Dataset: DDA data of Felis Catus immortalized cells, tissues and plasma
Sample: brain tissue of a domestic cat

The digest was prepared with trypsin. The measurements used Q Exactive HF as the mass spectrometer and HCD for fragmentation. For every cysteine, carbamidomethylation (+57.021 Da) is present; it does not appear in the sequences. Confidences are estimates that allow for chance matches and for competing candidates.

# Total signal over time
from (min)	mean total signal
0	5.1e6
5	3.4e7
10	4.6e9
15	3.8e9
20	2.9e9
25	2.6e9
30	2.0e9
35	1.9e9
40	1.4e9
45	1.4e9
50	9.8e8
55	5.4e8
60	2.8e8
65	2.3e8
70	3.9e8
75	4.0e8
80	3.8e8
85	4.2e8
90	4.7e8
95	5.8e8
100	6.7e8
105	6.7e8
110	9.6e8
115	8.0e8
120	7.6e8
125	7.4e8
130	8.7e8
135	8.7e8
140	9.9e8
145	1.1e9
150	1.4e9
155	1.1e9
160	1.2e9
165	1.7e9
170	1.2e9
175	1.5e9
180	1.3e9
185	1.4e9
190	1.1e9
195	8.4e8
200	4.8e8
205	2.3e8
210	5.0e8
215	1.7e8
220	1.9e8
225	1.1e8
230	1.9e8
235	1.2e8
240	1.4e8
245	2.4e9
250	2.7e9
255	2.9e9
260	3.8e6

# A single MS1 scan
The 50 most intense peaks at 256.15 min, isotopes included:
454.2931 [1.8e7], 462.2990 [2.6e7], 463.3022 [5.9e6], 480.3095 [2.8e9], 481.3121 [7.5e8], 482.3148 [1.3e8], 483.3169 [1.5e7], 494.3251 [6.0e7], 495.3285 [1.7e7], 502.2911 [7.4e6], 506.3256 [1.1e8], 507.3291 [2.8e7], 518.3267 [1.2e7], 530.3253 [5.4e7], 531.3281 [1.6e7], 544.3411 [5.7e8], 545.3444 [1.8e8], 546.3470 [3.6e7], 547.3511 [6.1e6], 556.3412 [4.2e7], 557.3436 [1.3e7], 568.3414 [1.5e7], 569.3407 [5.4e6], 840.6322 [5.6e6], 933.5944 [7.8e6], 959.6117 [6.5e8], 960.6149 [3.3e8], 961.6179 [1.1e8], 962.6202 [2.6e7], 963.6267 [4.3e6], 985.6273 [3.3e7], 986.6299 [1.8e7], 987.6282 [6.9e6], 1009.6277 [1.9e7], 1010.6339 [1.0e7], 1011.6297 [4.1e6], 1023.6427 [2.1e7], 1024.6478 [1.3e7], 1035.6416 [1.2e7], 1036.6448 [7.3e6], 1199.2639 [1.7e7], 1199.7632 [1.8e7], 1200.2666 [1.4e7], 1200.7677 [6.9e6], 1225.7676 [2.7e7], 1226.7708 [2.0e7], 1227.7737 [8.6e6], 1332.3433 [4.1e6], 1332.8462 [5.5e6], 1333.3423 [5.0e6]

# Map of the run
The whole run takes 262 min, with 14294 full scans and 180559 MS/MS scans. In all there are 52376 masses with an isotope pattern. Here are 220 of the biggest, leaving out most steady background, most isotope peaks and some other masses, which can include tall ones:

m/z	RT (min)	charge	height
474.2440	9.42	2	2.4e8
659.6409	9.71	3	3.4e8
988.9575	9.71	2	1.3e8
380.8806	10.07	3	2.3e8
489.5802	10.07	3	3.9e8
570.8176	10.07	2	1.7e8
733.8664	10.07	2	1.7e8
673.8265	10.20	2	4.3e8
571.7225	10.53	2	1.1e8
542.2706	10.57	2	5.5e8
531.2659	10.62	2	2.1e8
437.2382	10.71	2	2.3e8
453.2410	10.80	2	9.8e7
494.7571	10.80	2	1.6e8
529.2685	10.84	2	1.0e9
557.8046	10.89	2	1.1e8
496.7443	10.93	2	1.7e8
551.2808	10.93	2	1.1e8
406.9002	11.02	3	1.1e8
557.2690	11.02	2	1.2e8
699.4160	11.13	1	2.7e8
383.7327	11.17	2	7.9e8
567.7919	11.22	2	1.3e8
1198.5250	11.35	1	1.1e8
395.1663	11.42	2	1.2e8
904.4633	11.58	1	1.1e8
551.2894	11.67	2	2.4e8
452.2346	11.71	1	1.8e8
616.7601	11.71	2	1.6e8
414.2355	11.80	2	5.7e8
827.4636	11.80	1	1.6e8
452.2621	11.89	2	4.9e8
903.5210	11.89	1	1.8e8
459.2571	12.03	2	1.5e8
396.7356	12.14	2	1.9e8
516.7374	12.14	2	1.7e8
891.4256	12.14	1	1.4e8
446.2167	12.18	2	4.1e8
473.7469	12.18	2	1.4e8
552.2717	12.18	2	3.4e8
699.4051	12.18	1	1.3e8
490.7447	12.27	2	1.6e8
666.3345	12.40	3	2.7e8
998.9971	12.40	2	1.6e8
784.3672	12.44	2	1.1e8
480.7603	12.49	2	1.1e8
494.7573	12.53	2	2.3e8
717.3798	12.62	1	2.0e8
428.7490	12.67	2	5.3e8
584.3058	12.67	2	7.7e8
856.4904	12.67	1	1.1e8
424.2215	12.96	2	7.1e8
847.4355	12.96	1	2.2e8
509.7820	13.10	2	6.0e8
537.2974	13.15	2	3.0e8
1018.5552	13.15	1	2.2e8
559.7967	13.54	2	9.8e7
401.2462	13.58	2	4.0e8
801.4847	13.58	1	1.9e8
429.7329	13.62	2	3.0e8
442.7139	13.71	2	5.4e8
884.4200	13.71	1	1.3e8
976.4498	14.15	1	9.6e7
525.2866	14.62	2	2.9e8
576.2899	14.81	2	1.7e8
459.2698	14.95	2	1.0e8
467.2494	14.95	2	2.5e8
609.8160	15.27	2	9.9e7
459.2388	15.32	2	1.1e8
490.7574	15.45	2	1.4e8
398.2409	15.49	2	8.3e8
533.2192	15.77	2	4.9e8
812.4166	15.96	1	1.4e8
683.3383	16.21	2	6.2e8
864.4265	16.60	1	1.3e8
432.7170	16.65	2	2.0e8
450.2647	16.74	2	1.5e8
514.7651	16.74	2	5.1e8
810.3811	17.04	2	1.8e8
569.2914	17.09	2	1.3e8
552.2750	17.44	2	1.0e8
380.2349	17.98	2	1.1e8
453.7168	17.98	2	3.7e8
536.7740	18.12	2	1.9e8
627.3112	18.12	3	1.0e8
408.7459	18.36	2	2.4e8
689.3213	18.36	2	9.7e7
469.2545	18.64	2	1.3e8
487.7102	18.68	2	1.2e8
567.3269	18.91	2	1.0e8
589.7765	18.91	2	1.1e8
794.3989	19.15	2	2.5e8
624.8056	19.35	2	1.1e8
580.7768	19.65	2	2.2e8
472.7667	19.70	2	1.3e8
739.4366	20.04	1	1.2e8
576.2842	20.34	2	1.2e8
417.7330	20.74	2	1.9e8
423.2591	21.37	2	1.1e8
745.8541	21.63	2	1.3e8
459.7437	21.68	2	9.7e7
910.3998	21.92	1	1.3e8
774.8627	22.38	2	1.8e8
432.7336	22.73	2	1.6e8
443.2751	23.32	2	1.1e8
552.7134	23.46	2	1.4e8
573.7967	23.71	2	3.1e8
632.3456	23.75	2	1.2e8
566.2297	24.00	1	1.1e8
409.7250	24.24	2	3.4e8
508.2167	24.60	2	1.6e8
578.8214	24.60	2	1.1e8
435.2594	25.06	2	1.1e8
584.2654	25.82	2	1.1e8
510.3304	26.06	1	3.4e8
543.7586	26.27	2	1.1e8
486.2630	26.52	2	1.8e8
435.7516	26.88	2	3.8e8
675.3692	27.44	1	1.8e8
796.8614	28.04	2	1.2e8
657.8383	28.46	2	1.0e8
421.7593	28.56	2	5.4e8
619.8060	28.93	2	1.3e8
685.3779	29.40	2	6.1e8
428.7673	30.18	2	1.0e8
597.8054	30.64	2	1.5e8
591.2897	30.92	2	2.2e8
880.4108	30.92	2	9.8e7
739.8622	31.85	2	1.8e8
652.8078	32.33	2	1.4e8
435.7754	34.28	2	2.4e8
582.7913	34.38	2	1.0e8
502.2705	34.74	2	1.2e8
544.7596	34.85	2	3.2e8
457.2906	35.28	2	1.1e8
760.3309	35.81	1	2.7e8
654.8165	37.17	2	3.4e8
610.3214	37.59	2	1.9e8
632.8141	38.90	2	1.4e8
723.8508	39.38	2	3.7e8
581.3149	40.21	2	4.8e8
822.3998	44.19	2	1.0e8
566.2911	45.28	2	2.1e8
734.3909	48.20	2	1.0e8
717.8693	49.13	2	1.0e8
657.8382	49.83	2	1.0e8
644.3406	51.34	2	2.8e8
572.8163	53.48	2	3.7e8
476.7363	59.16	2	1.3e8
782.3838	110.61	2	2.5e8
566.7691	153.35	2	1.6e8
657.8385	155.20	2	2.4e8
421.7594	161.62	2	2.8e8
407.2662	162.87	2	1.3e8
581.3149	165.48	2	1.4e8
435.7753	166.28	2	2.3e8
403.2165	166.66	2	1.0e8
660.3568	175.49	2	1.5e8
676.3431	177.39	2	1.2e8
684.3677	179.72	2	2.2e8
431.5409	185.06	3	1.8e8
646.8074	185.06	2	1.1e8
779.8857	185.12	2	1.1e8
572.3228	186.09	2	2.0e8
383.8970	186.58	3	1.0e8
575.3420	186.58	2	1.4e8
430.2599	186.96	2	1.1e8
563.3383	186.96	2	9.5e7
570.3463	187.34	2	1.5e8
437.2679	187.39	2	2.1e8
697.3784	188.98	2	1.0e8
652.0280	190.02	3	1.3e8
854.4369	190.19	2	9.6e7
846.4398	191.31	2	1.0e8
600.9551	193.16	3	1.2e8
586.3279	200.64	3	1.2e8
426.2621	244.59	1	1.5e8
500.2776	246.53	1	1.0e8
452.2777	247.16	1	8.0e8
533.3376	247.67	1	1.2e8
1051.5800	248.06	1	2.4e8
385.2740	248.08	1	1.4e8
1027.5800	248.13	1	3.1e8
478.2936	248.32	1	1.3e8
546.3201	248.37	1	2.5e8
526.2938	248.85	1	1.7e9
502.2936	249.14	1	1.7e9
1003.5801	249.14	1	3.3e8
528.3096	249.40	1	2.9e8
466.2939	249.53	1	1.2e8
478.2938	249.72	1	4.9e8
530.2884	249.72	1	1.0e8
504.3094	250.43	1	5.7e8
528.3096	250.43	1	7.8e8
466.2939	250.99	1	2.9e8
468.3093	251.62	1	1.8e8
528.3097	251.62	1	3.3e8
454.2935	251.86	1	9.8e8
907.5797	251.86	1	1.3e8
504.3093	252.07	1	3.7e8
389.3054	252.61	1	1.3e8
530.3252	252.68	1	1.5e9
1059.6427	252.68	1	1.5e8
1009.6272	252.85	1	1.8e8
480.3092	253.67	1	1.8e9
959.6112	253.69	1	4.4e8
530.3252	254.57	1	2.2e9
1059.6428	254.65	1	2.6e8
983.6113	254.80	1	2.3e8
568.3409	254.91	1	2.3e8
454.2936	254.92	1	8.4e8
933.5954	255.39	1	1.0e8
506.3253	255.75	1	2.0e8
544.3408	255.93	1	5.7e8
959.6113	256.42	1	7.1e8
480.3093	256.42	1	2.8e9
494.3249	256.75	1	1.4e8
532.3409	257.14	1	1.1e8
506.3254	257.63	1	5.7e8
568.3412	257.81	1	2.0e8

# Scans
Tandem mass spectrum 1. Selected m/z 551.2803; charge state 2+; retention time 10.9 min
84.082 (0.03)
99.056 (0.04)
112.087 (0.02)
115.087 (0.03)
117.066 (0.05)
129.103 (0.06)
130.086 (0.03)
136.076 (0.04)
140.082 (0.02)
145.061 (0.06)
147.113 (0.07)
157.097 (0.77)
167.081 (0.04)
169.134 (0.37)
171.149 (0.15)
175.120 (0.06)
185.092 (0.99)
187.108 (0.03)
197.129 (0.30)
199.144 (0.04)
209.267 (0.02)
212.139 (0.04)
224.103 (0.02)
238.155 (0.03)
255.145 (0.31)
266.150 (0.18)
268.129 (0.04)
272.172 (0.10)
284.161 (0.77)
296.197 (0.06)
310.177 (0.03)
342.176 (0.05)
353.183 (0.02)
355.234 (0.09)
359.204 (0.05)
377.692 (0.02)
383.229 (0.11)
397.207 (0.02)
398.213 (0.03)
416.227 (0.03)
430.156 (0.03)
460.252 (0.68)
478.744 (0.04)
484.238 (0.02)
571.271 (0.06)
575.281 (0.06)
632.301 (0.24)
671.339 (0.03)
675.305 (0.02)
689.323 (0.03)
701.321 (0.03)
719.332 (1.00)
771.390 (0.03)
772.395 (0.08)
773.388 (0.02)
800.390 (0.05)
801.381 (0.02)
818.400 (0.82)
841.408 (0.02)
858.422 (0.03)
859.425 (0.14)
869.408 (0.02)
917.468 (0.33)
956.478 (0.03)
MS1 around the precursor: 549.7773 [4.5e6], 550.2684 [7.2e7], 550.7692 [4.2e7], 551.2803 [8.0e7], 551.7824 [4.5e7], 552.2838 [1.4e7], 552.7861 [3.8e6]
ID: SPVVSGDTSPR (almost certain, 99%)
Source protein: Microtubule-associated protein (MAPT, A0ABI7XER1)
Fragment annotation: 112.09 immonium R-NH3 | 157.10 a2 | 167.08 b2-H2O | 169.13 int(PV-CO) | 171.15 int(VV-CO) | 175.12 y1 | 185.09 b2 | 187.11 int(VS) | 197.13 int(PV) | 199.14 int(VV) | 255.15 y2-NH3 | 266.15 b3-H2O | 272.17 y2 | 284.16 b3 | 296.20 int(PVV) | 342.18 y3-NH3 | 355.23 a4 | 359.20 y3 | 383.23 b4 | 460.25 y4 | 575.28 y5 | 632.30 y6 | 701.32 y7-H2O | 719.33 y7 | 800.39 y8-H2O | 801.38 y8-NH3 | 818.40 y8 | 917.47 y9
Looks chimeric with: GSPSTVSSSYK, charge 2, m/z 550.27; its peaks: 145.06 b2 | 147.11 y1 | 310.18 y2 | 397.21 y3 | 484.24 y4 | 571.27 y5 | 771.39 y7 | 858.42 y8

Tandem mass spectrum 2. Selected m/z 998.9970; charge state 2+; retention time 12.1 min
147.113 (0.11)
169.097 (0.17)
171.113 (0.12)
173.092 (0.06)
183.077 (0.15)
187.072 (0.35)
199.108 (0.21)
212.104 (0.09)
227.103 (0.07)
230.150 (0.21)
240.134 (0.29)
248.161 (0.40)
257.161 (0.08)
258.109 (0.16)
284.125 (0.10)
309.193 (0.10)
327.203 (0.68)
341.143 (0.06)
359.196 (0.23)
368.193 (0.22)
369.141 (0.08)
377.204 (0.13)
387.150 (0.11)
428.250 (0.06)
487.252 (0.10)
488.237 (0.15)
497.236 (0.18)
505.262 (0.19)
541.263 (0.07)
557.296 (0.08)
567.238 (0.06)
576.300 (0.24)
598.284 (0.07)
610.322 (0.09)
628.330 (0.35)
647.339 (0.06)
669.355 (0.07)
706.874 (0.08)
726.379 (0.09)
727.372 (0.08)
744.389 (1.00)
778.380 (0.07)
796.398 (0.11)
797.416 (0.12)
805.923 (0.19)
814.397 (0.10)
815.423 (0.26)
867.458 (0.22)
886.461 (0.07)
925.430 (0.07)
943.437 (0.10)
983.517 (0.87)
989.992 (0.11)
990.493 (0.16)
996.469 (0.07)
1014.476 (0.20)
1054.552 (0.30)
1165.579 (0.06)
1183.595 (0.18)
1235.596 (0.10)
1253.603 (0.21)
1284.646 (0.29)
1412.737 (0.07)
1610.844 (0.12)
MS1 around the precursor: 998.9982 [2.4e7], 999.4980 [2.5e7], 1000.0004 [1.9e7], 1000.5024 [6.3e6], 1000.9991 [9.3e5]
ID: EAGEPTKTEAPAAPAAQETK (almost certain, 99%)
Source protein: Brain abundant membrane attached signal protein 1 (BASP1, A0ABI7YMM6)
Fragment annotation: 147.11 y1 | 169.10 int(AP) | 171.11 int(PT-CO) | 173.09 a2 | 183.08 b2-H2O | 187.07 int(GE) | 199.11 int(PT) | 227.10 int(EP) | 230.15 y2-H2O | 240.13 int(APA) | 248.16 y2 | 258.11 b3 | 284.13 int(GEP) | 309.19 int(PTK-H2O) | 327.20 int(PTK) | 359.20 y3-H2O | 368.19 int(PAAQ) | 369.14 b4-H2O | 377.20 y3 | 387.15 b4 | 428.25 int(PTKT) | 487.25 y4-H2O | 488.24 y4-NH3 | 497.24 int(PAAQE) | 505.26 y4 | 557.30 int(PTKTE) | 567.24 b6-H2O | 576.30 y5 | 598.28 int(PAAQET) | 628.33 int(PTKTEA) | 647.34 y6 | 706.87 y14++ | 726.38 y7-H2O | 744.39 y7 | 797.42 y8-H2O | 805.92 y16++ | 814.40 b8 | 815.42 y8 | 886.46 y9 | 925.43 b9-H2O | 943.44 b9 | 983.52 y10 | 989.99 p-H2O++ | 990.49 p-H2O++ iso1 | 996.47 b10-H2O | 1014.48 b10 | 1054.55 y11 | 1165.58 y12-H2O | 1183.60 y12 | 1235.60 b13-H2O | 1253.60 b13 | 1284.65 y13 | 1412.74 y14 | 1610.84 y16

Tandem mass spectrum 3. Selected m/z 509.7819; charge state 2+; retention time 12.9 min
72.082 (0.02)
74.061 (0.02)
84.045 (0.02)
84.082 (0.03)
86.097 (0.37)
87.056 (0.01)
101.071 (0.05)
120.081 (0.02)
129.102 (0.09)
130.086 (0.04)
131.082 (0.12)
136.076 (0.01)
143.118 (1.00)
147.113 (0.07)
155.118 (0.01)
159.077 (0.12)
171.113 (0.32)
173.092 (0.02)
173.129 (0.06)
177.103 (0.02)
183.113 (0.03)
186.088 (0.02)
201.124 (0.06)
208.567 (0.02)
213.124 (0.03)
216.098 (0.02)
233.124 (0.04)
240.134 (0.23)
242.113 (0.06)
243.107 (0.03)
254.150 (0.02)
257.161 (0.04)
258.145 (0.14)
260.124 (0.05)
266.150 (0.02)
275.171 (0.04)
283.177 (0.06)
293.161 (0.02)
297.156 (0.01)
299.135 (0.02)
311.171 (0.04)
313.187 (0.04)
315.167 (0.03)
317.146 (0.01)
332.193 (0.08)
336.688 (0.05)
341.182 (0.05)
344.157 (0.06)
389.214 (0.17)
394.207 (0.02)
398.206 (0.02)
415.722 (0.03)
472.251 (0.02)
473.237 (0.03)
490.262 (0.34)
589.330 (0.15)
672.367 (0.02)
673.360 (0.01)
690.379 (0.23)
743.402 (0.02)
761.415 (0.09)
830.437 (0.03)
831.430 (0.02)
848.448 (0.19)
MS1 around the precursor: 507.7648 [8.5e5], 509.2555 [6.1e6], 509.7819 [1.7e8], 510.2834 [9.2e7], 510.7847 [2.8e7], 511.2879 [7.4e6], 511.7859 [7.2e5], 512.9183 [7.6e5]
ID: GLSATVTGGQK (almost certain, 99%)
Source protein: Myelin proteolipid protein (PLP1, A0ABI7Z0I9)
Fragment annotation: 72.08 immonium V | 74.06 immonium T | 84.05 immonium Q-NH3 | 84.08 immonium K-NH3 | 86.10 immonium L/I | 101.07 immonium Q | 129.10 y1-H2O | 130.09 y1-NH3 | 131.08 int(SA-CO) | 143.12 a2 | 147.11 y1 | 159.08 int(SA) | 171.11 b2 | 173.09 int(AT) | 173.13 int(LS-CO) | 183.11 int(LS-H2O) | 186.09 int(GQ) | 201.12 int(LS) | 216.10 int(TGG) | 240.13 b3-H2O | 242.11 int(SAT-H2O) | 243.11 int(GGQ) | 257.16 y2-H2O | 258.15 b3 | 260.12 int(SAT) | 275.17 y2 | 311.17 b4-H2O | 315.17 y3-NH3 | 332.19 y3 | 336.69 y7-H2O++ | 344.16 int(TGGQ) | 389.21 y4 | 415.72 y9-H2O++ | 472.25 y5-H2O | 473.24 y5-NH3 | 490.26 y5 | 589.33 y6 | 672.37 y7-H2O | 690.38 y7 | 743.40 y8-H2O | 761.42 y8 | 830.44 y9-H2O | 848.45 y9

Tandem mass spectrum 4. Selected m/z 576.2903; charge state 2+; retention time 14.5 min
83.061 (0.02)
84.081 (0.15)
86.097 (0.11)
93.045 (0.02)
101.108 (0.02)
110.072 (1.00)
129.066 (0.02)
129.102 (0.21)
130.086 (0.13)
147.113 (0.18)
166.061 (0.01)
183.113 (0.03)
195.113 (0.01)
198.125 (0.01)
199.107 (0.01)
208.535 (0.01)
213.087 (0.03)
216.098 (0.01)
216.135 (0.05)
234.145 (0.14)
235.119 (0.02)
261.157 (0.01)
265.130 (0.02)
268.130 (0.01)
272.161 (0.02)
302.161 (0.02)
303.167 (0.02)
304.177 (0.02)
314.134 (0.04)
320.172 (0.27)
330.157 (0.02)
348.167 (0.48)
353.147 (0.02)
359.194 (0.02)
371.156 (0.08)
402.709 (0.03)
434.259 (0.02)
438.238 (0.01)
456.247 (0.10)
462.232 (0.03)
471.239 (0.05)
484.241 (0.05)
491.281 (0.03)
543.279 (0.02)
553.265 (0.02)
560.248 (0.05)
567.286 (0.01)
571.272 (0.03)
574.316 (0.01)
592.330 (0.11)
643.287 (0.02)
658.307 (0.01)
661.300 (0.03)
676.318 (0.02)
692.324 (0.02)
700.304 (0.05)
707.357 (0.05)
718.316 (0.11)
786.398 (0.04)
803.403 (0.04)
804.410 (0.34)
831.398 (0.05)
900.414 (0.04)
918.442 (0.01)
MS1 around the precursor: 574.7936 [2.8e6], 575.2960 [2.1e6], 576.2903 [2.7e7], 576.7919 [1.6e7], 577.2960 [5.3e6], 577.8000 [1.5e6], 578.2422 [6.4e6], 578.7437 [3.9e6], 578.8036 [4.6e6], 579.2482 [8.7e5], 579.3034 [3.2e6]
ID: [Gln->pyro-Glu]-QVHPDTGISSK (almost certain, 99%)
Source protein: Histone H2B (A0ABI7YTG2)
Fragment annotation: 84.08 immonium K-NH3 | 86.10 immonium L/I | 101.11 immonium K | 110.07 immonium H | 129.10 y1-H2O | 130.09 y1-NH3 | 147.11 y1 | 183.11 a2 | 213.09 int(PD) | 216.14 y2-H2O | 234.15 y2 | 235.12 int(HP) | 272.16 int(TGI) | 303.17 y3-H2O | 314.13 int(PDT) | 320.17 a3 | 330.16 b3-H2O | 348.17 b3 | 359.19 int(TGIS) | 371.16 int(PDTG) | 402.71 y8++ | 434.26 y4 | 462.23 y9-H2O++ | 471.24 y9++ | 484.24 int(PDTGI) | 491.28 y5 | 560.25 b5 | 567.29 p-H2O++ | 571.27 int(PDTGIS) | 574.32 y6-H2O | 592.33 y6 | 643.29 b6-H2O | 661.30 b6 | 700.30 b7-H2O | 707.36 y7 | 718.32 b7 | 786.40 y8-H2O | 803.40 a8 | 804.41 y8 | 831.40 b8 | 900.41 b9-H2O | 918.44 b9

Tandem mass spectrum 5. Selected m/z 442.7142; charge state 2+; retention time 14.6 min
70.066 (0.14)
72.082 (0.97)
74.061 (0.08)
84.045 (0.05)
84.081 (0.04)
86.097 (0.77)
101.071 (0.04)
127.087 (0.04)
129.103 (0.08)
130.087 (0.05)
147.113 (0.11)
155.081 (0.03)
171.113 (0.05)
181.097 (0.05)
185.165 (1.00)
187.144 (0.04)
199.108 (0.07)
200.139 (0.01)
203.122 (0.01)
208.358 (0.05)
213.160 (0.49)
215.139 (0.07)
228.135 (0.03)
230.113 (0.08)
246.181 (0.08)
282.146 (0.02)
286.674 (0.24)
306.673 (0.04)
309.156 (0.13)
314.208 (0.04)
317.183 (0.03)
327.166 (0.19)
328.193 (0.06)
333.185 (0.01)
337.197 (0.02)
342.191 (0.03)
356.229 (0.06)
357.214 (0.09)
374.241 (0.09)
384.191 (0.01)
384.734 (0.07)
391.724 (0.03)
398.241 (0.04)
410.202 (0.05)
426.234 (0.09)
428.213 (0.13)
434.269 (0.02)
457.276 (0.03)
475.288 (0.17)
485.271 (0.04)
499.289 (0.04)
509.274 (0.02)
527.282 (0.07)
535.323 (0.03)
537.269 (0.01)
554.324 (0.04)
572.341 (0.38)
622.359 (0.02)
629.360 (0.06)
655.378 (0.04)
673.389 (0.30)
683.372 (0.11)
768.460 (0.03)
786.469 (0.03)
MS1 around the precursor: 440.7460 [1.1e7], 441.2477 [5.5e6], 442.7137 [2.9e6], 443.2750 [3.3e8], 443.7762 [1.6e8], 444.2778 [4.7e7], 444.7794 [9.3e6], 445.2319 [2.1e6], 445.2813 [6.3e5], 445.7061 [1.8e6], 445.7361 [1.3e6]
ID: LGQEM[Oxidation]YK (highly likely, 90%)
Source protein: Transmembrane channel-like protein (TMC4, A0ABI8AJJ7)
Fragment annotation: 84.05 immonium E-H2O | 84.08 immonium K-NH3 | 86.10 immonium L/I | 101.07 immonium Q | 129.10 y1-H2O | 130.09 y1-NH3 | 147.11 y1 | 171.11 b2 | 282.15 b3-NH3 | 410.20 b4-H2O | 428.21 b4

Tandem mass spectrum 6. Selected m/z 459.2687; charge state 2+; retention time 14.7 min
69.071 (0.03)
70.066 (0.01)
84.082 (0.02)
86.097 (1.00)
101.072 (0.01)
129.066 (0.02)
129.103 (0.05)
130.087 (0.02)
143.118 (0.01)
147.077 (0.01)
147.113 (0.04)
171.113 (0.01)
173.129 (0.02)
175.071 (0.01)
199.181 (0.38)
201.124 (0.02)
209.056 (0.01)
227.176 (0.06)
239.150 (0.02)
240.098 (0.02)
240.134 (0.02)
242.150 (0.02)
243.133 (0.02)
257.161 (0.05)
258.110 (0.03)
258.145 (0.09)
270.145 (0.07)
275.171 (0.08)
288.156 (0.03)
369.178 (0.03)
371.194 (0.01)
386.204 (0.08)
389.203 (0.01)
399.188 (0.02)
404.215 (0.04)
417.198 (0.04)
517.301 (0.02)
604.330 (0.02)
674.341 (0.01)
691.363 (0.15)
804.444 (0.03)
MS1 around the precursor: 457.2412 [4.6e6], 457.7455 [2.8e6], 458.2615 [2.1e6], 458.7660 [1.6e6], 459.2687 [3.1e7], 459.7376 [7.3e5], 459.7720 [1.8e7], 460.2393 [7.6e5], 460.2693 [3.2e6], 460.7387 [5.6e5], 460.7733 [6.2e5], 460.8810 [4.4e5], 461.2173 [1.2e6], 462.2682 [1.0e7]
ID: IISSIEQK (almost certain, 99%)
Source protein: 14-3-3 domain-containing protein (YWHAE, A0ABI8AMK1)
Fragment annotation: 84.08 immonium K-NH3 | 86.10 immonium L/I | 101.07 immonium Q | 129.10 y1-H2O | 130.09 y1-NH3 | 147.08 int(SS-CO) | 147.11 y1 | 173.13 int(IS-CO) | 175.07 int(SS) | 199.18 a2 | 201.12 int(IS) | 227.18 b2 | 240.10 int(EQ-H2O) | 243.13 int(IE) | 257.16 y2-H2O | 258.11 int(EQ) | 258.15 y2-NH3 | 270.15 int(ISS-H2O) | 275.17 y2 | 288.16 int(ISS) | 371.19 int(IEQ) | 386.20 y3-H2O | 404.22 y3 | 417.20 int(SSIE) | 517.30 y4 | 604.33 y5 | 674.34 y6-NH3 | 691.36 y6 | 804.44 y7

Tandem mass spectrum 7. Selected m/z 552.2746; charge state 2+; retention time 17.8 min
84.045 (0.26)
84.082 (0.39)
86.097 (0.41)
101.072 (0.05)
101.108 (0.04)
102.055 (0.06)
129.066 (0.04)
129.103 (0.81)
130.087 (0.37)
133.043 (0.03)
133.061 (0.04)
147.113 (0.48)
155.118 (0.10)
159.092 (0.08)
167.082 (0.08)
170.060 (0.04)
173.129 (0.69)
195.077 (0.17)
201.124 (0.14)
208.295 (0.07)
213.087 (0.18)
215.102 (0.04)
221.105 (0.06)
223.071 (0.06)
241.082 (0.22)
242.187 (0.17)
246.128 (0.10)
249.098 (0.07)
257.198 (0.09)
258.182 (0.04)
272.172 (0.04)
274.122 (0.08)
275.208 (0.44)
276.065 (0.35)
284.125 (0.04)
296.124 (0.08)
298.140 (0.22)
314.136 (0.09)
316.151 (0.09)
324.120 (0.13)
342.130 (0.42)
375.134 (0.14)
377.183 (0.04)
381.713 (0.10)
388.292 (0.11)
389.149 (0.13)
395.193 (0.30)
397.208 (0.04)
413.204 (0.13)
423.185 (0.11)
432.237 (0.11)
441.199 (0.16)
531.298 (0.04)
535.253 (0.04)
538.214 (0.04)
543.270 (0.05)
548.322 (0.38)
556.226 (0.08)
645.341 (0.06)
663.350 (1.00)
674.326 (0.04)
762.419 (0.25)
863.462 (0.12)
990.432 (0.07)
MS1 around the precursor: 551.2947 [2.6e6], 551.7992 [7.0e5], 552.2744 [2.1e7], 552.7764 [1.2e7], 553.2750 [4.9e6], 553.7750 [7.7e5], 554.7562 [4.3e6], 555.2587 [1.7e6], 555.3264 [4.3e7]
ID: [Gln->pyro-Glu]-QETVDCLKK (almost certain, 99%)
Source protein: calcium/calmodulin-dependent protein kinase (CAMK2A, A0ABI7YMR2)
Fragment annotation: 84.05 a1 | 84.08 immonium K-NH3 | 86.10 immonium L/I | 101.07 immonium Q | 101.11 immonium K | 102.06 immonium E | 129.10 y1-H2O | 130.09 y1-NH3 | 133.04 immonium C(cam) | 147.11 y1 | 173.13 int(TV-CO) | 201.12 int(TV) | 213.09 a2 | 215.10 int(VD) | 223.07 b2-H2O | 241.08 b2 | 242.19 int(LK) | 246.13 int(CL-CO) | 257.20 y2-H2O | 258.18 y2-NH3 | 274.12 int(CL) | 275.21 y2 | 276.07 int(DC) | 298.14 int(TVD-H2O) | 314.14 a3 | 316.15 int(TVD) | 324.12 b3-H2O | 342.13 b3 | 375.13 int(VDC) | 381.71 y6++ | 388.29 y3 | 389.15 int(DCL) | 413.20 a4 | 423.19 b4-H2O | 432.24 y7++ | 441.20 b4 | 531.30 y4-NH3 | 538.21 b5-H2O | 543.27 p-H2O++ | 548.32 y4 | 556.23 b5 | 645.34 y5-H2O | 663.35 y5 | 762.42 y6 | 863.46 y7

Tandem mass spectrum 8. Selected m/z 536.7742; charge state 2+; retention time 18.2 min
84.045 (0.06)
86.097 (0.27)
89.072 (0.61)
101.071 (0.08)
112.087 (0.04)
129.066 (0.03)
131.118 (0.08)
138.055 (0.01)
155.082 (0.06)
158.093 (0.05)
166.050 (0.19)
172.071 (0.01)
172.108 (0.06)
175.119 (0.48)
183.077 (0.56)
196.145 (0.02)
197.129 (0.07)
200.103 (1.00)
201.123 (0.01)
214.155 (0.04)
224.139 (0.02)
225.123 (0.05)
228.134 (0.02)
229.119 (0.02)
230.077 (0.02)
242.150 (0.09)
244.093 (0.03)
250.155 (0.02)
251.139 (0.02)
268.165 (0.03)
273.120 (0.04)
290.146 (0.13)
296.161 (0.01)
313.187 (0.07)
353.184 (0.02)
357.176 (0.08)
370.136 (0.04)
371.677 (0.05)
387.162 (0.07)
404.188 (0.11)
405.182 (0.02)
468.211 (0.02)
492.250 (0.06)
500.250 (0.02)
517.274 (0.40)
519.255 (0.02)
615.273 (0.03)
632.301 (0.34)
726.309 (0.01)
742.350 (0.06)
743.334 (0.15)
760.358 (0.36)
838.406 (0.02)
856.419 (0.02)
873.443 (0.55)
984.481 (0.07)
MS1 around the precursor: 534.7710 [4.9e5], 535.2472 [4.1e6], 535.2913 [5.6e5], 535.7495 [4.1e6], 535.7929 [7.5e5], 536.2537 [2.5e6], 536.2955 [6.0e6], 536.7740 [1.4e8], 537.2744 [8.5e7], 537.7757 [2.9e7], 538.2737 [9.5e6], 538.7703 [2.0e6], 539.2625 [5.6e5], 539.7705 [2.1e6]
ID: AQLQDLNDR (almost certain, 99%)
Source protein: Neurofilament light polypeptide (NEFL, A0ABI7YWN3)
Fragment annotation: 84.05 immonium Q-NH3 | 86.10 immonium L/I | 101.07 immonium Q | 112.09 immonium R-NH3 | 158.09 y1-NH3 | 172.11 a2 | 175.12 y1 | 183.08 b2-NH3 | 200.10 b2 | 201.12 int(DL-CO) | 214.16 int(QL-CO) | 228.13 int(LN) | 229.12 int(DL) | 230.08 int(ND) | 242.15 int(QL) | 244.09 int(QD) | 273.12 y2-NH3 | 290.15 y2 | 296.16 b3-NH3 | 313.19 b3 | 357.18 int(LQD) | 371.68 y6-H2O++ | 387.16 y3-NH3 | 404.19 y3 | 492.25 y8-H2O++ | 500.25 y4-NH3 | 517.27 y4 | 615.27 y5-NH3 | 632.30 y5 | 742.35 y6-H2O | 743.33 y6-NH3 | 760.36 y6 | 856.42 y7-NH3 | 873.44 y7 | 984.48 y8-NH3

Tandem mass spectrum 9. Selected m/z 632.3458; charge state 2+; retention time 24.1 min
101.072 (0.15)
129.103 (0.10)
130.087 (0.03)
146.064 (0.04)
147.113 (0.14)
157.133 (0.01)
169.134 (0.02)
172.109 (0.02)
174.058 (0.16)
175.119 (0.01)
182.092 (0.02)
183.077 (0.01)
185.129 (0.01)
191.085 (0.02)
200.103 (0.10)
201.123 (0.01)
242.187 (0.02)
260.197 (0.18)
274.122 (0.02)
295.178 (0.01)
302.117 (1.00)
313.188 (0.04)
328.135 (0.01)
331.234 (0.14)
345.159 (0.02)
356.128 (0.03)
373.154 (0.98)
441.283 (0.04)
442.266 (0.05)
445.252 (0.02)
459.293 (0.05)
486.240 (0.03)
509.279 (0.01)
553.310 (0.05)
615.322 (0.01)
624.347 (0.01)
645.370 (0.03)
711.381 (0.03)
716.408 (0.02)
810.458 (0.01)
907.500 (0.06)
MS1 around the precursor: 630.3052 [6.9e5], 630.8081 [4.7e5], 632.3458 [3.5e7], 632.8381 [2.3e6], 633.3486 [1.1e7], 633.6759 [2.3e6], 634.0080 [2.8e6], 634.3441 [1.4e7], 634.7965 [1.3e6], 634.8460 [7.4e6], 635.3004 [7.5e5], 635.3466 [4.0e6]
ID: LDQPVSAPPSPR (highly likely, 90%)
Source protein: Coiled-coil domain containing 6 (CCDC6, A0ABI7XRV0)
Fragment annotation: 101.07 immonium Q | 175.12 y1 | 201.12 a2 | 445.25 y9-H2O++ | 509.28 y10-H2O++ | 553.31 y5 | 624.35 y6 | 907.50 y9

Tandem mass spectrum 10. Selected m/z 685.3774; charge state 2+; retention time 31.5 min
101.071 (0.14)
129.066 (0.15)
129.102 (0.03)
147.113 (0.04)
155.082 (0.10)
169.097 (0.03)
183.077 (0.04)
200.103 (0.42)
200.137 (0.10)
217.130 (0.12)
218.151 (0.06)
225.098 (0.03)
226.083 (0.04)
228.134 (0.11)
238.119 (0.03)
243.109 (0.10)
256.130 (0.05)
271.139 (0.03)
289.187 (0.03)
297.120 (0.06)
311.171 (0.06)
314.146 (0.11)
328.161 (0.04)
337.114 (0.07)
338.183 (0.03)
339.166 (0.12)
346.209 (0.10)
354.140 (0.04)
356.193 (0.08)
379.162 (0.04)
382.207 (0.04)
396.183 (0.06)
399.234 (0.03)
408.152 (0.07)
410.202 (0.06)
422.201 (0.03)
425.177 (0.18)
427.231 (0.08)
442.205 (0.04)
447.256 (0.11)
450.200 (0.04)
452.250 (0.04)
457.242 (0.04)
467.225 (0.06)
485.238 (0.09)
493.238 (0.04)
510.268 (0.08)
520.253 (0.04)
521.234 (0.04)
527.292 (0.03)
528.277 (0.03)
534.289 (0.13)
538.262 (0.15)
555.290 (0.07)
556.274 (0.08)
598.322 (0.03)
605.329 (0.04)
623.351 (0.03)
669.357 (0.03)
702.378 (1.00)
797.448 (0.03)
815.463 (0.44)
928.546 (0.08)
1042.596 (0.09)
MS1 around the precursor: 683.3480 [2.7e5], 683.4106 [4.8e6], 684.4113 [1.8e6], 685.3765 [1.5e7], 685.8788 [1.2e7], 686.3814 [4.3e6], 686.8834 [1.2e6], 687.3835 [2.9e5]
ID: GAAQNIIPASTGAAK (almost certain, 99%)
Source protein: Glyceraldehyde-3-phosphate dehydrogenase (GAPDH, Q9N2D5)
Fragment annotation: 101.07 a2 | 129.07 b2 | 129.10 y1-H2O | 147.11 y1 | 169.10 int(PA) | 200.10 b3 | 200.14 y2-H2O | 218.15 y2 | 228.13 int(NI) | 238.12 int(PAS-H2O) | 243.11 int(QN) | 256.13 int(PAS) | 271.14 int(AAQ) | 289.19 y3 | 314.15 int(AQN) | 328.16 b4 | 346.21 y4 | 356.19 int(QNI) | 399.23 y9-H2O++ | 425.18 b5-NH3 | 427.23 int(AQNI) | 442.21 b5 | 447.26 y5 | 485.24 int(PASTGA) | 527.29 a6 | 534.29 y6 | 538.26 b6-NH3 | 555.29 b6 | 605.33 y7 | 702.38 y8 | 797.45 y9-H2O | 815.46 y9 | 928.55 y10 | 1042.60 y11

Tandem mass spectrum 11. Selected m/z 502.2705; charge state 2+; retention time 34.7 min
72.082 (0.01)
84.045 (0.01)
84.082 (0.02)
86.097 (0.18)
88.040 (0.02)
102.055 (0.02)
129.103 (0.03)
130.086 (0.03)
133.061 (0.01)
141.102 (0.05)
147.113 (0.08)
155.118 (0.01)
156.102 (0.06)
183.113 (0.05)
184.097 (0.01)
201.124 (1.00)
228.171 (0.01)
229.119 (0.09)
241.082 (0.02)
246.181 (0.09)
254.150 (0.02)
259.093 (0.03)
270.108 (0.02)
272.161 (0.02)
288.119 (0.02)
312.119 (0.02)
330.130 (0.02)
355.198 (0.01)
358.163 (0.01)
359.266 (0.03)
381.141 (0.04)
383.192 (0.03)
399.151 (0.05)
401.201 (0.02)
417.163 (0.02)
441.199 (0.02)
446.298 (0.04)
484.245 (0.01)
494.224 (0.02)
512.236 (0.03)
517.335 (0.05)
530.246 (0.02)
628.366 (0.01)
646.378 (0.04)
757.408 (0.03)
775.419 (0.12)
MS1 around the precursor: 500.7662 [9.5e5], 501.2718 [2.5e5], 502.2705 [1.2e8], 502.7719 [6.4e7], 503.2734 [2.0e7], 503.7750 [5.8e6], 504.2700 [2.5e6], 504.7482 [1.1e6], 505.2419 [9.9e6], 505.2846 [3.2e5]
ID: DIEEASLVK (almost certain, 99%)
Source protein: Neurofilament medium polypeptide (NEFM, A0ABI7YX24)
Fragment annotation: 72.08 immonium V | 84.05 immonium E-H2O | 84.08 immonium K-NH3 | 86.10 immonium L/I | 88.04 a1 | 102.06 immonium E | 129.10 y1-H2O | 130.09 y1-NH3 | 147.11 y1 | 201.12 a2 | 228.17 y2-H2O | 229.12 b2 | 241.08 int(EE-H2O) | 246.18 y2 | 254.15 int(ASL-H2O) | 259.09 int(EE) | 270.11 int(EAS-H2O) | 272.16 int(ASL) | 288.12 int(EAS) | 312.12 int(EEA-H2O) | 330.13 int(EEA) | 358.16 b3 | 359.27 y3 | 401.20 int(EASL) | 417.16 int(EEAS) | 446.30 y4 | 517.34 y5 | 628.37 y6-H2O | 646.38 y6 | 757.41 y7-H2O | 775.42 y7

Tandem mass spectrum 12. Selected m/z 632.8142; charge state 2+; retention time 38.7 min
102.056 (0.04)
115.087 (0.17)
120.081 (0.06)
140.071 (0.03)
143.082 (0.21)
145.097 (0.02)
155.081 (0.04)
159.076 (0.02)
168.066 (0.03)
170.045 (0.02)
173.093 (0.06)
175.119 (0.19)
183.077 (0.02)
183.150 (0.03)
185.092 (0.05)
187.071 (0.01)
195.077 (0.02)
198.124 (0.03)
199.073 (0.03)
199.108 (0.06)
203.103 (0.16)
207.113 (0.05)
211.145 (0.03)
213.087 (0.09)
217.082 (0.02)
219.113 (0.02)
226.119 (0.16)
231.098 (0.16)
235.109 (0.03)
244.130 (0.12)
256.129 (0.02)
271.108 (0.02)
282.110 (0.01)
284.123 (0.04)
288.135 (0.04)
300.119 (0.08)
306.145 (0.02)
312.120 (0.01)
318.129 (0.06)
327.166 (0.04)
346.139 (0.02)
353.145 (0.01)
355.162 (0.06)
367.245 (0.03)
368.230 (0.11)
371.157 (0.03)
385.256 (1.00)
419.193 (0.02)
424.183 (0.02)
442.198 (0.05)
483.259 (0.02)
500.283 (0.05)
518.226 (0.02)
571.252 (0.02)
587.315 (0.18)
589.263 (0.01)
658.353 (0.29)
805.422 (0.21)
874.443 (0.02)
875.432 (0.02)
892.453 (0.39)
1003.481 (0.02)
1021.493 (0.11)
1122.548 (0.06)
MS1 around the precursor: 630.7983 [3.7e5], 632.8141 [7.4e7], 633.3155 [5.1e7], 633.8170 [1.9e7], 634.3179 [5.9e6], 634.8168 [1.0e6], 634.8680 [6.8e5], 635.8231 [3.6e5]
ID: AATESFASDPIR (almost certain, 99%)
Source protein: Pyruvate kinase PKM (PKM, P11979)
Fragment annotation: 102.06 immonium E | 115.09 a2 | 120.08 immonium F | 143.08 b2 | 145.10 int(AT-CO) | 155.08 int(AT-H2O) | 159.08 int(AS) | 173.09 int(AT) | 175.12 y1 | 183.15 int(PI-CO) | 185.09 int(DP-CO) | 199.07 int(ES-H2O) | 203.10 int(TE-CO) | 207.11 int(SF-CO) | 211.15 int(PI) | 213.09 int(DP) | 217.08 int(ES) | 219.11 int(FA) | 226.12 b3-H2O | 231.10 int(TE) | 235.11 int(SF) | 244.13 b3 | 282.11 int(SDP-H2O) | 288.14 int(SFA-H2O) | 300.12 int(SDP) | 306.15 int(SFA) | 318.13 int(TES) | 355.16 b4-H2O | 367.25 y3-H2O | 368.23 y3-NH3 | 371.16 int(ASDP) | 385.26 y3 | 442.20 b5-H2O | 483.26 y4-NH3 | 500.28 y4 | 587.32 y5 | 589.26 b6-H2O | 658.35 y6 | 805.42 y7 | 874.44 y8-H2O | 875.43 y8-NH3 | 892.45 y8 | 1003.48 y9-H2O | 1021.49 y9 | 1122.55 y10

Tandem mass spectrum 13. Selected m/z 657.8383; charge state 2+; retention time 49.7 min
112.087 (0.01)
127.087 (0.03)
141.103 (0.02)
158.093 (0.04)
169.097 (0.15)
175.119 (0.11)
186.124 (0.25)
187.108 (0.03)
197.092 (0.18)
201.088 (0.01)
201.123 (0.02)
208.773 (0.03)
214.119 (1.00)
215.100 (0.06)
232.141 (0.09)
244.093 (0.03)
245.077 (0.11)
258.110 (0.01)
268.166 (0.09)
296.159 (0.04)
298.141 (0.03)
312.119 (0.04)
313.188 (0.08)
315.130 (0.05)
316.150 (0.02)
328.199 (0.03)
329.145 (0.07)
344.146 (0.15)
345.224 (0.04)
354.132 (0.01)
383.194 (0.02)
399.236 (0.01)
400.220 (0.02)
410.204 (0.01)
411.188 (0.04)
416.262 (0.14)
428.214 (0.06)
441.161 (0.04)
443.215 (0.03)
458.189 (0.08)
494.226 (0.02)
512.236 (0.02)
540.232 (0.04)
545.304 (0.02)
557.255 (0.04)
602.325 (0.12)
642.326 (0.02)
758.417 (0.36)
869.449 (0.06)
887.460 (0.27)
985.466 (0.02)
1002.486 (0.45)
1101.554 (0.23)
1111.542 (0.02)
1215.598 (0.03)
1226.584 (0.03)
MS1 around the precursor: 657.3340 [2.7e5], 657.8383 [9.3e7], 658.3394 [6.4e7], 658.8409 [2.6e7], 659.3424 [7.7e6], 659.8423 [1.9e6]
ID: VNVDEVGGEALGR (almost certain, 99%)
Source protein: Hemoglobin subunit beta-A/B (HBB, P07412) (or a close relative)
Fragment annotation: 112.09 immonium R-NH3 | 158.09 y1-NH3 | 175.12 y1 | 186.12 a2 | 197.09 b2-NH3 | 201.09 int(EA) | 214.12 b2 | 232.14 y2 | 244.09 int(GGE) | 245.08 int(DE) | 258.11 int(GEA) | 296.16 b3-NH3 | 313.19 b3 | 315.13 int(GGEA) | 328.20 y3-NH3 | 329.15 int(NVD) | 344.15 int(VDE) | 345.22 y3 | 399.24 y4-NH3 | 400.22 a4 | 410.20 b4-H2O | 411.19 b4-NH3 | 416.26 y4 | 428.21 b4 | 443.22 int(VDEV) | 458.19 int(NVDE) | 540.23 b5-NH3 | 545.30 y5 | 557.26 b5 | 602.33 y6 | 642.33 y7-NH3 | 758.42 y8 | 869.45 y9-H2O | 887.46 y9 | 985.47 y10-NH3 | 1002.49 y10 | 1101.55 y11 | 1215.60 y12

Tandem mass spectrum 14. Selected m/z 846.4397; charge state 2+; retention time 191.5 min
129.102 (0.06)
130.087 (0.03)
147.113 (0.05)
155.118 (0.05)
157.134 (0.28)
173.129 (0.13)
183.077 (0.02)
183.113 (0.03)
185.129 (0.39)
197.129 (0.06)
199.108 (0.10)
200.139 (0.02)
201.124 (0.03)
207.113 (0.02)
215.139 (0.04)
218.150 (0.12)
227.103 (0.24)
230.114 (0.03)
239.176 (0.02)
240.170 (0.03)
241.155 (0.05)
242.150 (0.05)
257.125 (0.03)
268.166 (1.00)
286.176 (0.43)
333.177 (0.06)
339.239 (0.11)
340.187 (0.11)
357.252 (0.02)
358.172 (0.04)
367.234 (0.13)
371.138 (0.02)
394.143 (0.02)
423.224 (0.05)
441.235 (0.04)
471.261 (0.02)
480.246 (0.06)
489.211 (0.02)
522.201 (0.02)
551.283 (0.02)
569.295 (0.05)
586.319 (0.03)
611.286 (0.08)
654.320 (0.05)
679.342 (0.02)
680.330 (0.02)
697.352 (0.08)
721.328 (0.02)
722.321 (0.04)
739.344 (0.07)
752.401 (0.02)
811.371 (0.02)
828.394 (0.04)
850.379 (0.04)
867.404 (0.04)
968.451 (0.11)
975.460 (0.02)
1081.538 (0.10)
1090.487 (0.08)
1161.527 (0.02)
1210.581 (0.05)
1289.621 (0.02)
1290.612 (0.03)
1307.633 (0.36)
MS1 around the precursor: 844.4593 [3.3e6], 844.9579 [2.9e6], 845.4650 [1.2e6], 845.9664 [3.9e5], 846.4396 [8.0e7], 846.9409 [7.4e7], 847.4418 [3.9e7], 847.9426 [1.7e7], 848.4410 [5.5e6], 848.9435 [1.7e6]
ID: ALTVPELTQQMFDAK (almost certain, 99%)
Source protein: Tubulin beta 4A class IVa (TUBB4A, A0ABI8ASP1)
Fragment annotation: 129.10 y1-H2O | 130.09 y1-NH3 | 147.11 y1 | 157.13 a2 | 185.13 b2 | 197.13 int(VP) | 199.11 int(PE-CO) | 200.14 y2-H2O | 201.12 y2-NH3 | 215.14 int(LT) | 218.15 y2 | 227.10 int(PE) | 230.11 int(TQ) | 257.13 int(QQ) | 268.17 b3-H2O | 286.18 b3 | 333.18 y3 | 340.19 int(PEL) | 358.17 int(TQQ) | 367.23 b4-H2O | 394.14 int(MFD) | 441.24 int(PELT) | 480.25 y4 | 489.21 int(TQQM) | 522.20 int(QMFD) | 569.30 int(PELTQ) | 611.29 y5 | 654.32 y11++ | 697.35 int(PELTQQ) | 721.33 y6-H2O | 722.32 y6-NH3 | 739.34 y6 | 850.38 y7-NH3 | 867.40 y7 | 968.45 y8 | 1081.54 y9 | 1210.58 y10 | 1289.62 y11-H2O | 1290.61 y11-NH3 | 1307.63 y11

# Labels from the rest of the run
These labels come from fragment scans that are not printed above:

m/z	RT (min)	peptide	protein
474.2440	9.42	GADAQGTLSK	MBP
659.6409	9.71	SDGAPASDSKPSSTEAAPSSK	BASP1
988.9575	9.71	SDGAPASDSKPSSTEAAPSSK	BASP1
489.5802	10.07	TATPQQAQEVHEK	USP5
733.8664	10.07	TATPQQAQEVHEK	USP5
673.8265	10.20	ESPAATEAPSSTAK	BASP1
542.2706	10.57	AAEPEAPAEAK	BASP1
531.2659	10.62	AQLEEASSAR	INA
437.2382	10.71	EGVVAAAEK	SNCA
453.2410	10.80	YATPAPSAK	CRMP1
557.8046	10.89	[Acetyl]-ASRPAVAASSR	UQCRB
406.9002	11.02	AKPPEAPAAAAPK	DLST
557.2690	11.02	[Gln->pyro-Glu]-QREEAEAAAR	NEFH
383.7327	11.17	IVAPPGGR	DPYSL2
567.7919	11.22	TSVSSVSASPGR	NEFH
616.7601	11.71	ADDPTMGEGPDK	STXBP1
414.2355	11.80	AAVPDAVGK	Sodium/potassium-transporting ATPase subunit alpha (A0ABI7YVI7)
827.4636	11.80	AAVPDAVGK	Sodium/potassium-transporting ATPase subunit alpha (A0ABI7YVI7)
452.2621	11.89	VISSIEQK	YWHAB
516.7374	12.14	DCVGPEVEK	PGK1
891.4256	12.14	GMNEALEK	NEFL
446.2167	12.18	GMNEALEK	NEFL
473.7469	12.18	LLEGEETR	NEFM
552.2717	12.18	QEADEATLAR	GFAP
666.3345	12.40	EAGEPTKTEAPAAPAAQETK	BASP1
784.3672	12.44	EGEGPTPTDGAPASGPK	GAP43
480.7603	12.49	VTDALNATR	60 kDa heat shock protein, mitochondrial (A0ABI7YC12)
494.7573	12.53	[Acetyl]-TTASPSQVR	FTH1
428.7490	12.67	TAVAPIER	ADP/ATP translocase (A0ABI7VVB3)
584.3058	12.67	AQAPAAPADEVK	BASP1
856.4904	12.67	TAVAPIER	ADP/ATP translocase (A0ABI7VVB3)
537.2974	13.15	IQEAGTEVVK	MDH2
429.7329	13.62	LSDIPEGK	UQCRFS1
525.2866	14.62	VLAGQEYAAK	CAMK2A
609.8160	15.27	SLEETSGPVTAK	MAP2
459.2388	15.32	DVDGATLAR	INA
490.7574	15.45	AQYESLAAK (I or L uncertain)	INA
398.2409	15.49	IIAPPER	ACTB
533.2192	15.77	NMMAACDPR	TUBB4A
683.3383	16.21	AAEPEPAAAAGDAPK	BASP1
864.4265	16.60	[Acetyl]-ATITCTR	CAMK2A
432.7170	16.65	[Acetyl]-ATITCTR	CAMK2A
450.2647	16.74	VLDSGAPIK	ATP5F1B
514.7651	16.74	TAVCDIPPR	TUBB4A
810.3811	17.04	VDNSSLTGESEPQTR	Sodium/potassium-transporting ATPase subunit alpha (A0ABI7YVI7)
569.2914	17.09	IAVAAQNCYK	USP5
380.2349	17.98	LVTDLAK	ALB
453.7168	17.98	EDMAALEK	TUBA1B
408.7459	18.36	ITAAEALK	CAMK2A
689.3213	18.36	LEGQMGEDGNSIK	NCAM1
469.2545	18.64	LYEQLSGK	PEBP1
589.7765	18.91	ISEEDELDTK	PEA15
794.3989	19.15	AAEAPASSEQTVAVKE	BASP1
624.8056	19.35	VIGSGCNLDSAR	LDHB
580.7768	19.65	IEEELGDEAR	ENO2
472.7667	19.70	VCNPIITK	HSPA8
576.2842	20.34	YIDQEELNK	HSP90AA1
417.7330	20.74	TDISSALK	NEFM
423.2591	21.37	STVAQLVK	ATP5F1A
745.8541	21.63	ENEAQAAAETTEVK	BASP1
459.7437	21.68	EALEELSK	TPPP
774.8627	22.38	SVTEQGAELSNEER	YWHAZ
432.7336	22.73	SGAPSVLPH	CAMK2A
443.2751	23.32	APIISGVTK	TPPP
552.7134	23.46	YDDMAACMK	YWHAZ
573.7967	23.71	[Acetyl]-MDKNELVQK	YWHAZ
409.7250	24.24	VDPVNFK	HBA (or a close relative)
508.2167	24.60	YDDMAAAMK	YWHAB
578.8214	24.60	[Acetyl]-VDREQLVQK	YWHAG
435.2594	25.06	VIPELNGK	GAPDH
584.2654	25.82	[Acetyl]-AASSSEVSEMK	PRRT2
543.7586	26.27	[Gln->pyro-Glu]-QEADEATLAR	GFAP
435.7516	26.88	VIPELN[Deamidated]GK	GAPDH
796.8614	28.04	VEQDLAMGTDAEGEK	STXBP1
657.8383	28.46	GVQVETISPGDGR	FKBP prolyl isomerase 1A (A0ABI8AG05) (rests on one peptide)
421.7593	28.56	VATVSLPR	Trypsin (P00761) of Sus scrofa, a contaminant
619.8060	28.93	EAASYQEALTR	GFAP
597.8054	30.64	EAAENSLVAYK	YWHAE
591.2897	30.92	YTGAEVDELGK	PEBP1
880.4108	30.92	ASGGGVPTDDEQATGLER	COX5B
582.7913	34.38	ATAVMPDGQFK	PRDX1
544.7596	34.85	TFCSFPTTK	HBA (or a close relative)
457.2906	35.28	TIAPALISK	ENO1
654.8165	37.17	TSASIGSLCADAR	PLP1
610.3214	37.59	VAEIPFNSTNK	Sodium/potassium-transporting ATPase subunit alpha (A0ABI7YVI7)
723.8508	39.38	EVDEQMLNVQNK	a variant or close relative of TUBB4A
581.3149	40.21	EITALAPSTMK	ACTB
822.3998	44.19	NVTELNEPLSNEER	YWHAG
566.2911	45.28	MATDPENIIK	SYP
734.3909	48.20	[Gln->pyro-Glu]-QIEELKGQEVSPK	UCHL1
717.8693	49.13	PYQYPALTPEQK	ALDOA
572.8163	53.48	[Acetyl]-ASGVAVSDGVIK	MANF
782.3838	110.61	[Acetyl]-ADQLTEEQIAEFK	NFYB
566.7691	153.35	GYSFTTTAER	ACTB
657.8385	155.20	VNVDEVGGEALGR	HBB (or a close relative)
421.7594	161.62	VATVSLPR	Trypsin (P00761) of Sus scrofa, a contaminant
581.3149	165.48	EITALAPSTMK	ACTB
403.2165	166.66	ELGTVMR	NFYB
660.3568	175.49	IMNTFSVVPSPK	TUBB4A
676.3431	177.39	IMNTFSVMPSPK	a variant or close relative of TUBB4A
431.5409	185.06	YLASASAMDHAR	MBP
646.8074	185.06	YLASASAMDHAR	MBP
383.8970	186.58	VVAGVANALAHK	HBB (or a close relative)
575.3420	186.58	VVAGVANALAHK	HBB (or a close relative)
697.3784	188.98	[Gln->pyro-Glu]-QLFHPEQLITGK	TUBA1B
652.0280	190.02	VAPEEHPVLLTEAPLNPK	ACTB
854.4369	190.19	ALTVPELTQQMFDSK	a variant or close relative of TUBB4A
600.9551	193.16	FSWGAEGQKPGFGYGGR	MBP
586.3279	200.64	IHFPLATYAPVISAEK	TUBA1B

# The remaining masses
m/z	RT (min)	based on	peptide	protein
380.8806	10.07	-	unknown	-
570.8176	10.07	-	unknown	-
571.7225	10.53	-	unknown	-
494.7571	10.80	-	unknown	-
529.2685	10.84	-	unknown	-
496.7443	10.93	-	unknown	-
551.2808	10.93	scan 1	SPVVSGDTSPR	MAPT
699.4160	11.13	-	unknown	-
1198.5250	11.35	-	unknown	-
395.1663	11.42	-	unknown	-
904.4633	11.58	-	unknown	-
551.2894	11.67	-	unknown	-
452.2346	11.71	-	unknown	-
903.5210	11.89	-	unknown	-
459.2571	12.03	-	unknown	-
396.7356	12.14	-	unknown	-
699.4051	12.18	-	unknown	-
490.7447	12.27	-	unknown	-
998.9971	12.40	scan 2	EAGEPTKTEAPAAPAAQETK	BASP1
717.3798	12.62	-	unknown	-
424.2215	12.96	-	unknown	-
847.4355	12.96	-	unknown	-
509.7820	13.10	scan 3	GLSATVTGGQK	PLP1
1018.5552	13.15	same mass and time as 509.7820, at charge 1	GLSATVTGGQK	PLP1
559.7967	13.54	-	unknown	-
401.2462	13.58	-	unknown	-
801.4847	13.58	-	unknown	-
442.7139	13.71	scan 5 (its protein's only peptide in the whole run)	LGQEM[Oxidation]YK	TMC4 (rests on one peptide)
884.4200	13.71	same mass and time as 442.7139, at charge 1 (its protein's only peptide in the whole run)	LGQEM[Oxidation]YK	TMC4 (rests on one peptide)
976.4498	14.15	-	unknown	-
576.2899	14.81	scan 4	[Gln->pyro-Glu]-QVHPDTGISSK	Histone H2B (A0ABI7YTG2)
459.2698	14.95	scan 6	IISSIEQK	YWHAE
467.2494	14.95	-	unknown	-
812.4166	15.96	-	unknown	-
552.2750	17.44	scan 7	[Gln->pyro-Glu]-QETVDCLKK	CAMK2A
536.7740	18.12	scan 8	AQLQDLNDR	NEFL
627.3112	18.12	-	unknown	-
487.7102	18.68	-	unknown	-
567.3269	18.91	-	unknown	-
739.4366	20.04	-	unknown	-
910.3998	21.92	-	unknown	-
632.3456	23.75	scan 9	LDQPVSAPPSPR	CCDC6
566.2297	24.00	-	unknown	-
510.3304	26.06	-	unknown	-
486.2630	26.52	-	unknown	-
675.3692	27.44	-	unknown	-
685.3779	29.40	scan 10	GAAQNIIPASTGAAK	GAPDH
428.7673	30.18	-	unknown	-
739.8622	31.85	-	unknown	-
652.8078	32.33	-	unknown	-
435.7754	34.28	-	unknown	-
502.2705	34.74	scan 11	DIEEASLVK	NEFM
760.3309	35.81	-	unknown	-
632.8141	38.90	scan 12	AATESFASDPIR	PKM
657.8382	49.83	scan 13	VNVDEVGGEALGR	HBB (or a close relative)
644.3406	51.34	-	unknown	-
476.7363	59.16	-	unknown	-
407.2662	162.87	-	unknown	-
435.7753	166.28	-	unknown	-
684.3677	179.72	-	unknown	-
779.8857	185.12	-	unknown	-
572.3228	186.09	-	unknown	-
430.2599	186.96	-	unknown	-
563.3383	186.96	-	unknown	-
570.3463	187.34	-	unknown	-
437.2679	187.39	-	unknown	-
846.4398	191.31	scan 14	ALTVPELTQQMFDAK	TUBB4A
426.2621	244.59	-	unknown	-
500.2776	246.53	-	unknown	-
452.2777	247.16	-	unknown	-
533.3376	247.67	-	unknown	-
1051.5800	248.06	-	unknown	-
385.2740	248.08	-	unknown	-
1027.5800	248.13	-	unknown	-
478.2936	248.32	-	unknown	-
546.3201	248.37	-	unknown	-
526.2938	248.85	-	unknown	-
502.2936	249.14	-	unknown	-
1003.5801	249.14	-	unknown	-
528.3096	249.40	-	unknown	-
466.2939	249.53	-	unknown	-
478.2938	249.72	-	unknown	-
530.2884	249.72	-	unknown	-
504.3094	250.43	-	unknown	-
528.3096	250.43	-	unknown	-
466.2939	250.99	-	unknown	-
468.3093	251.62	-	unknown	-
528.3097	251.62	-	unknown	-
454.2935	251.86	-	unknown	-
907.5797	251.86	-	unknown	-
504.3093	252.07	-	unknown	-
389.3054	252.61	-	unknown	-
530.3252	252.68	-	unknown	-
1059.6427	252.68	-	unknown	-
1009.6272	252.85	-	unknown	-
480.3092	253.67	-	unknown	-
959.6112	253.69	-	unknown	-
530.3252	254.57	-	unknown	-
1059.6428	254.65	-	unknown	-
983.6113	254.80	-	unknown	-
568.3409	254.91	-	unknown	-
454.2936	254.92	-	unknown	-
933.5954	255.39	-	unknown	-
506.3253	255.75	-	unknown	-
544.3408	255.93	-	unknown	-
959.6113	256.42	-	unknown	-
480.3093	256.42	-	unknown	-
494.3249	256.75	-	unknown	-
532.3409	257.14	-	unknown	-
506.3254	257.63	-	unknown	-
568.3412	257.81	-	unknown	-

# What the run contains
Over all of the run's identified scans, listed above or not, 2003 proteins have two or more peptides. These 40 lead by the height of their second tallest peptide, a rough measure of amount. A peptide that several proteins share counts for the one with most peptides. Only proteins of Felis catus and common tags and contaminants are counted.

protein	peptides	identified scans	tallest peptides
Actin, cytoplasmic 1 (ACTB, A0ABI7WIJ4)	31	245	1.0e9 8.3e8 4.8e8
Brain abundant membrane attached signal protein 1 (BASP1, A0ABI7YMM6)	19	115	7.7e8 6.2e8 5.5e8
Tubulin beta 4A class IVa (TUBB4A, A0ABI8ASP1)	47	423	5.1e8 4.9e8 3.7e8
Glyceraldehyde-3-phosphate dehydrogenase (GAPDH, Q9N2D5)	17	131	6.1e8 3.8e8 1.4e8
Tubulin alpha chain (TUBA1B, A0ABI7ZID7)	36	199	3.7e8 3.7e8 2.4e8
Myelin proteolipid protein (PLP1, A0ABI7Z0I9)	8	110	6.0e8 3.4e8 4.7e7
Hemoglobin subunit alpha (HBA, P07405)	11	43	3.4e8 3.2e8 5.9e7
Myelin basic protein (MBP, A0ABI7VUU7)	15	94	2.8e8 2.4e8 1.8e8
calcium/calmodulin-dependent protein kinase (CAMK2A, A0ABI7YMR2)	17	71	2.9e8 2.4e8 2.0e8
Trypsin (P00761, Sus scrofa), a common contaminant	6	39	5.4e8 2.4e8 6.7e6
Phosphatidylethanolamine-binding protein 1 (PEBP1, A0ABI7Z938)	8	85	5.7e8 2.2e8 1.3e8
Sodium/potassium-transporting ATPase subunit alpha (LOC101083636, A0ABI7YVI7)	60	336	5.7e8 1.9e8 1.8e8
Neurofilament light polypeptide (NEFL, A0ABI7YWN3)	33	147	4.1e8 1.9e8 1.2e8
14-3-3 domain-containing protein (YWHAZ, A0ABI7YZZ8)	19	99	3.1e8 1.8e8 1.4e8
14-3-3 domain-containing protein (YWHAB, A0ABI7YDN1)	15	60	4.9e8 1.6e8 8.5e7
Neurofilament medium polypeptide (NEFM, A0ABI7YX24)	41	205	1.9e8 1.5e8 1.4e8
Dihydropyrimidinase-related protein 2 (DPYSL2, A0ABI7XY36)	27	142	7.9e8 1.5e8 9.4e7
IF rod domain-containing protein (INA, A0ABI7W069)	24	151	2.1e8 1.4e8 1.1e8
Triosephosphate isomerase (USP5, A0ABI7XRR2)	28	120	3.9e8 1.4e8 1.3e8
Hemoglobin subunit beta-A/B (HBB, P07412)	18	96	2.4e8 1.4e8 7.5e7
Histone H2B (A0ABI7YTG2)	7	18	1.7e8 1.4e8 1.1e8
Glial fibrillary acidic protein (GFAP, A0ABI7WV05)	36	202	3.4e8 1.3e8 7.2e7
Syntaxin binding protein 1 (STXBP1, A0ABI8ALC4)	32	143	1.6e8 1.2e8 8.6e7
IF rod domain-containing protein (NEFH, A0ABI7ZCU4)	43	125	1.3e8 1.2e8 7.0e7
phosphopyruvate hydratase (ENO1, A0ABI8AHC4)	24	71	2.8e8 1.1e8 5.9e7
14-3-3 domain-containing protein (YWHAE, A0ABI8AMK1)	26	103	1.5e8 1.0e8 9.4e7
Fructose-bisphosphate aldolase (ALDOA, A0ABI7ZTN8)	16	99	3.2e8 1.0e8 6.0e7
14-3-3 domain-containing protein (YWHAG, A0ABI7WEA2)	11	77	1.1e8 1.0e8 5.1e7
EF-hand domain-containing protein (NFYB, A0ABI7X5G1)	12	76	2.5e8 1.0e8 2.0e7
Neural cell adhesion molecule 1 (NCAM1, A0ABI7ZJP6)	28	80	1.3e8 9.7e7 6.2e7
Tubulin polymerization promoting protein (TPPP, A0ABI7VPM0)	10	30	1.1e8 9.7e7 1.2e7
Ubiquitin carboxyl-terminal hydrolase (UCHL1, A0ABI7ZPN9)	10	44	1.0e8 9.5e7 3.1e7
Synapsin-1 (SYN1, A0ABI7VZJ9)	24	253	1.2e8 8.2e7 6.0e7
Heat shock protein 90 alpha family class A member 1 (HSP90AA1, A0ABI7XXT9)	31	106	1.2e8 8.1e7 5.5e7
Microtubule-associated protein (MAPT, A0ABI7XER1)	19	63	1.1e8 7.7e7 6.6e7
Albumin (ALB, P49064)	36	100	1.1e8 7.4e7 6.6e7
Citrate synthase (CS, A0ABI7ZYG6)	18	58	8.6e7 7.4e7 6.2e7
Astrocytic phosphoprotein PEA-15 (PEA15, A0ABI7WXR1)	7	17	1.1e8 7.1e7 2.7e7
ATP synthase F(1) complex subunit delta, mitochondrial (ATP5F1D, A0ABI7ZYB1)	2	18	8.5e7 7.0e7
Creatine kinase B-type (CKB, A0ABI7XC08)	21	117	8.5e7 6.9e7 2.8e7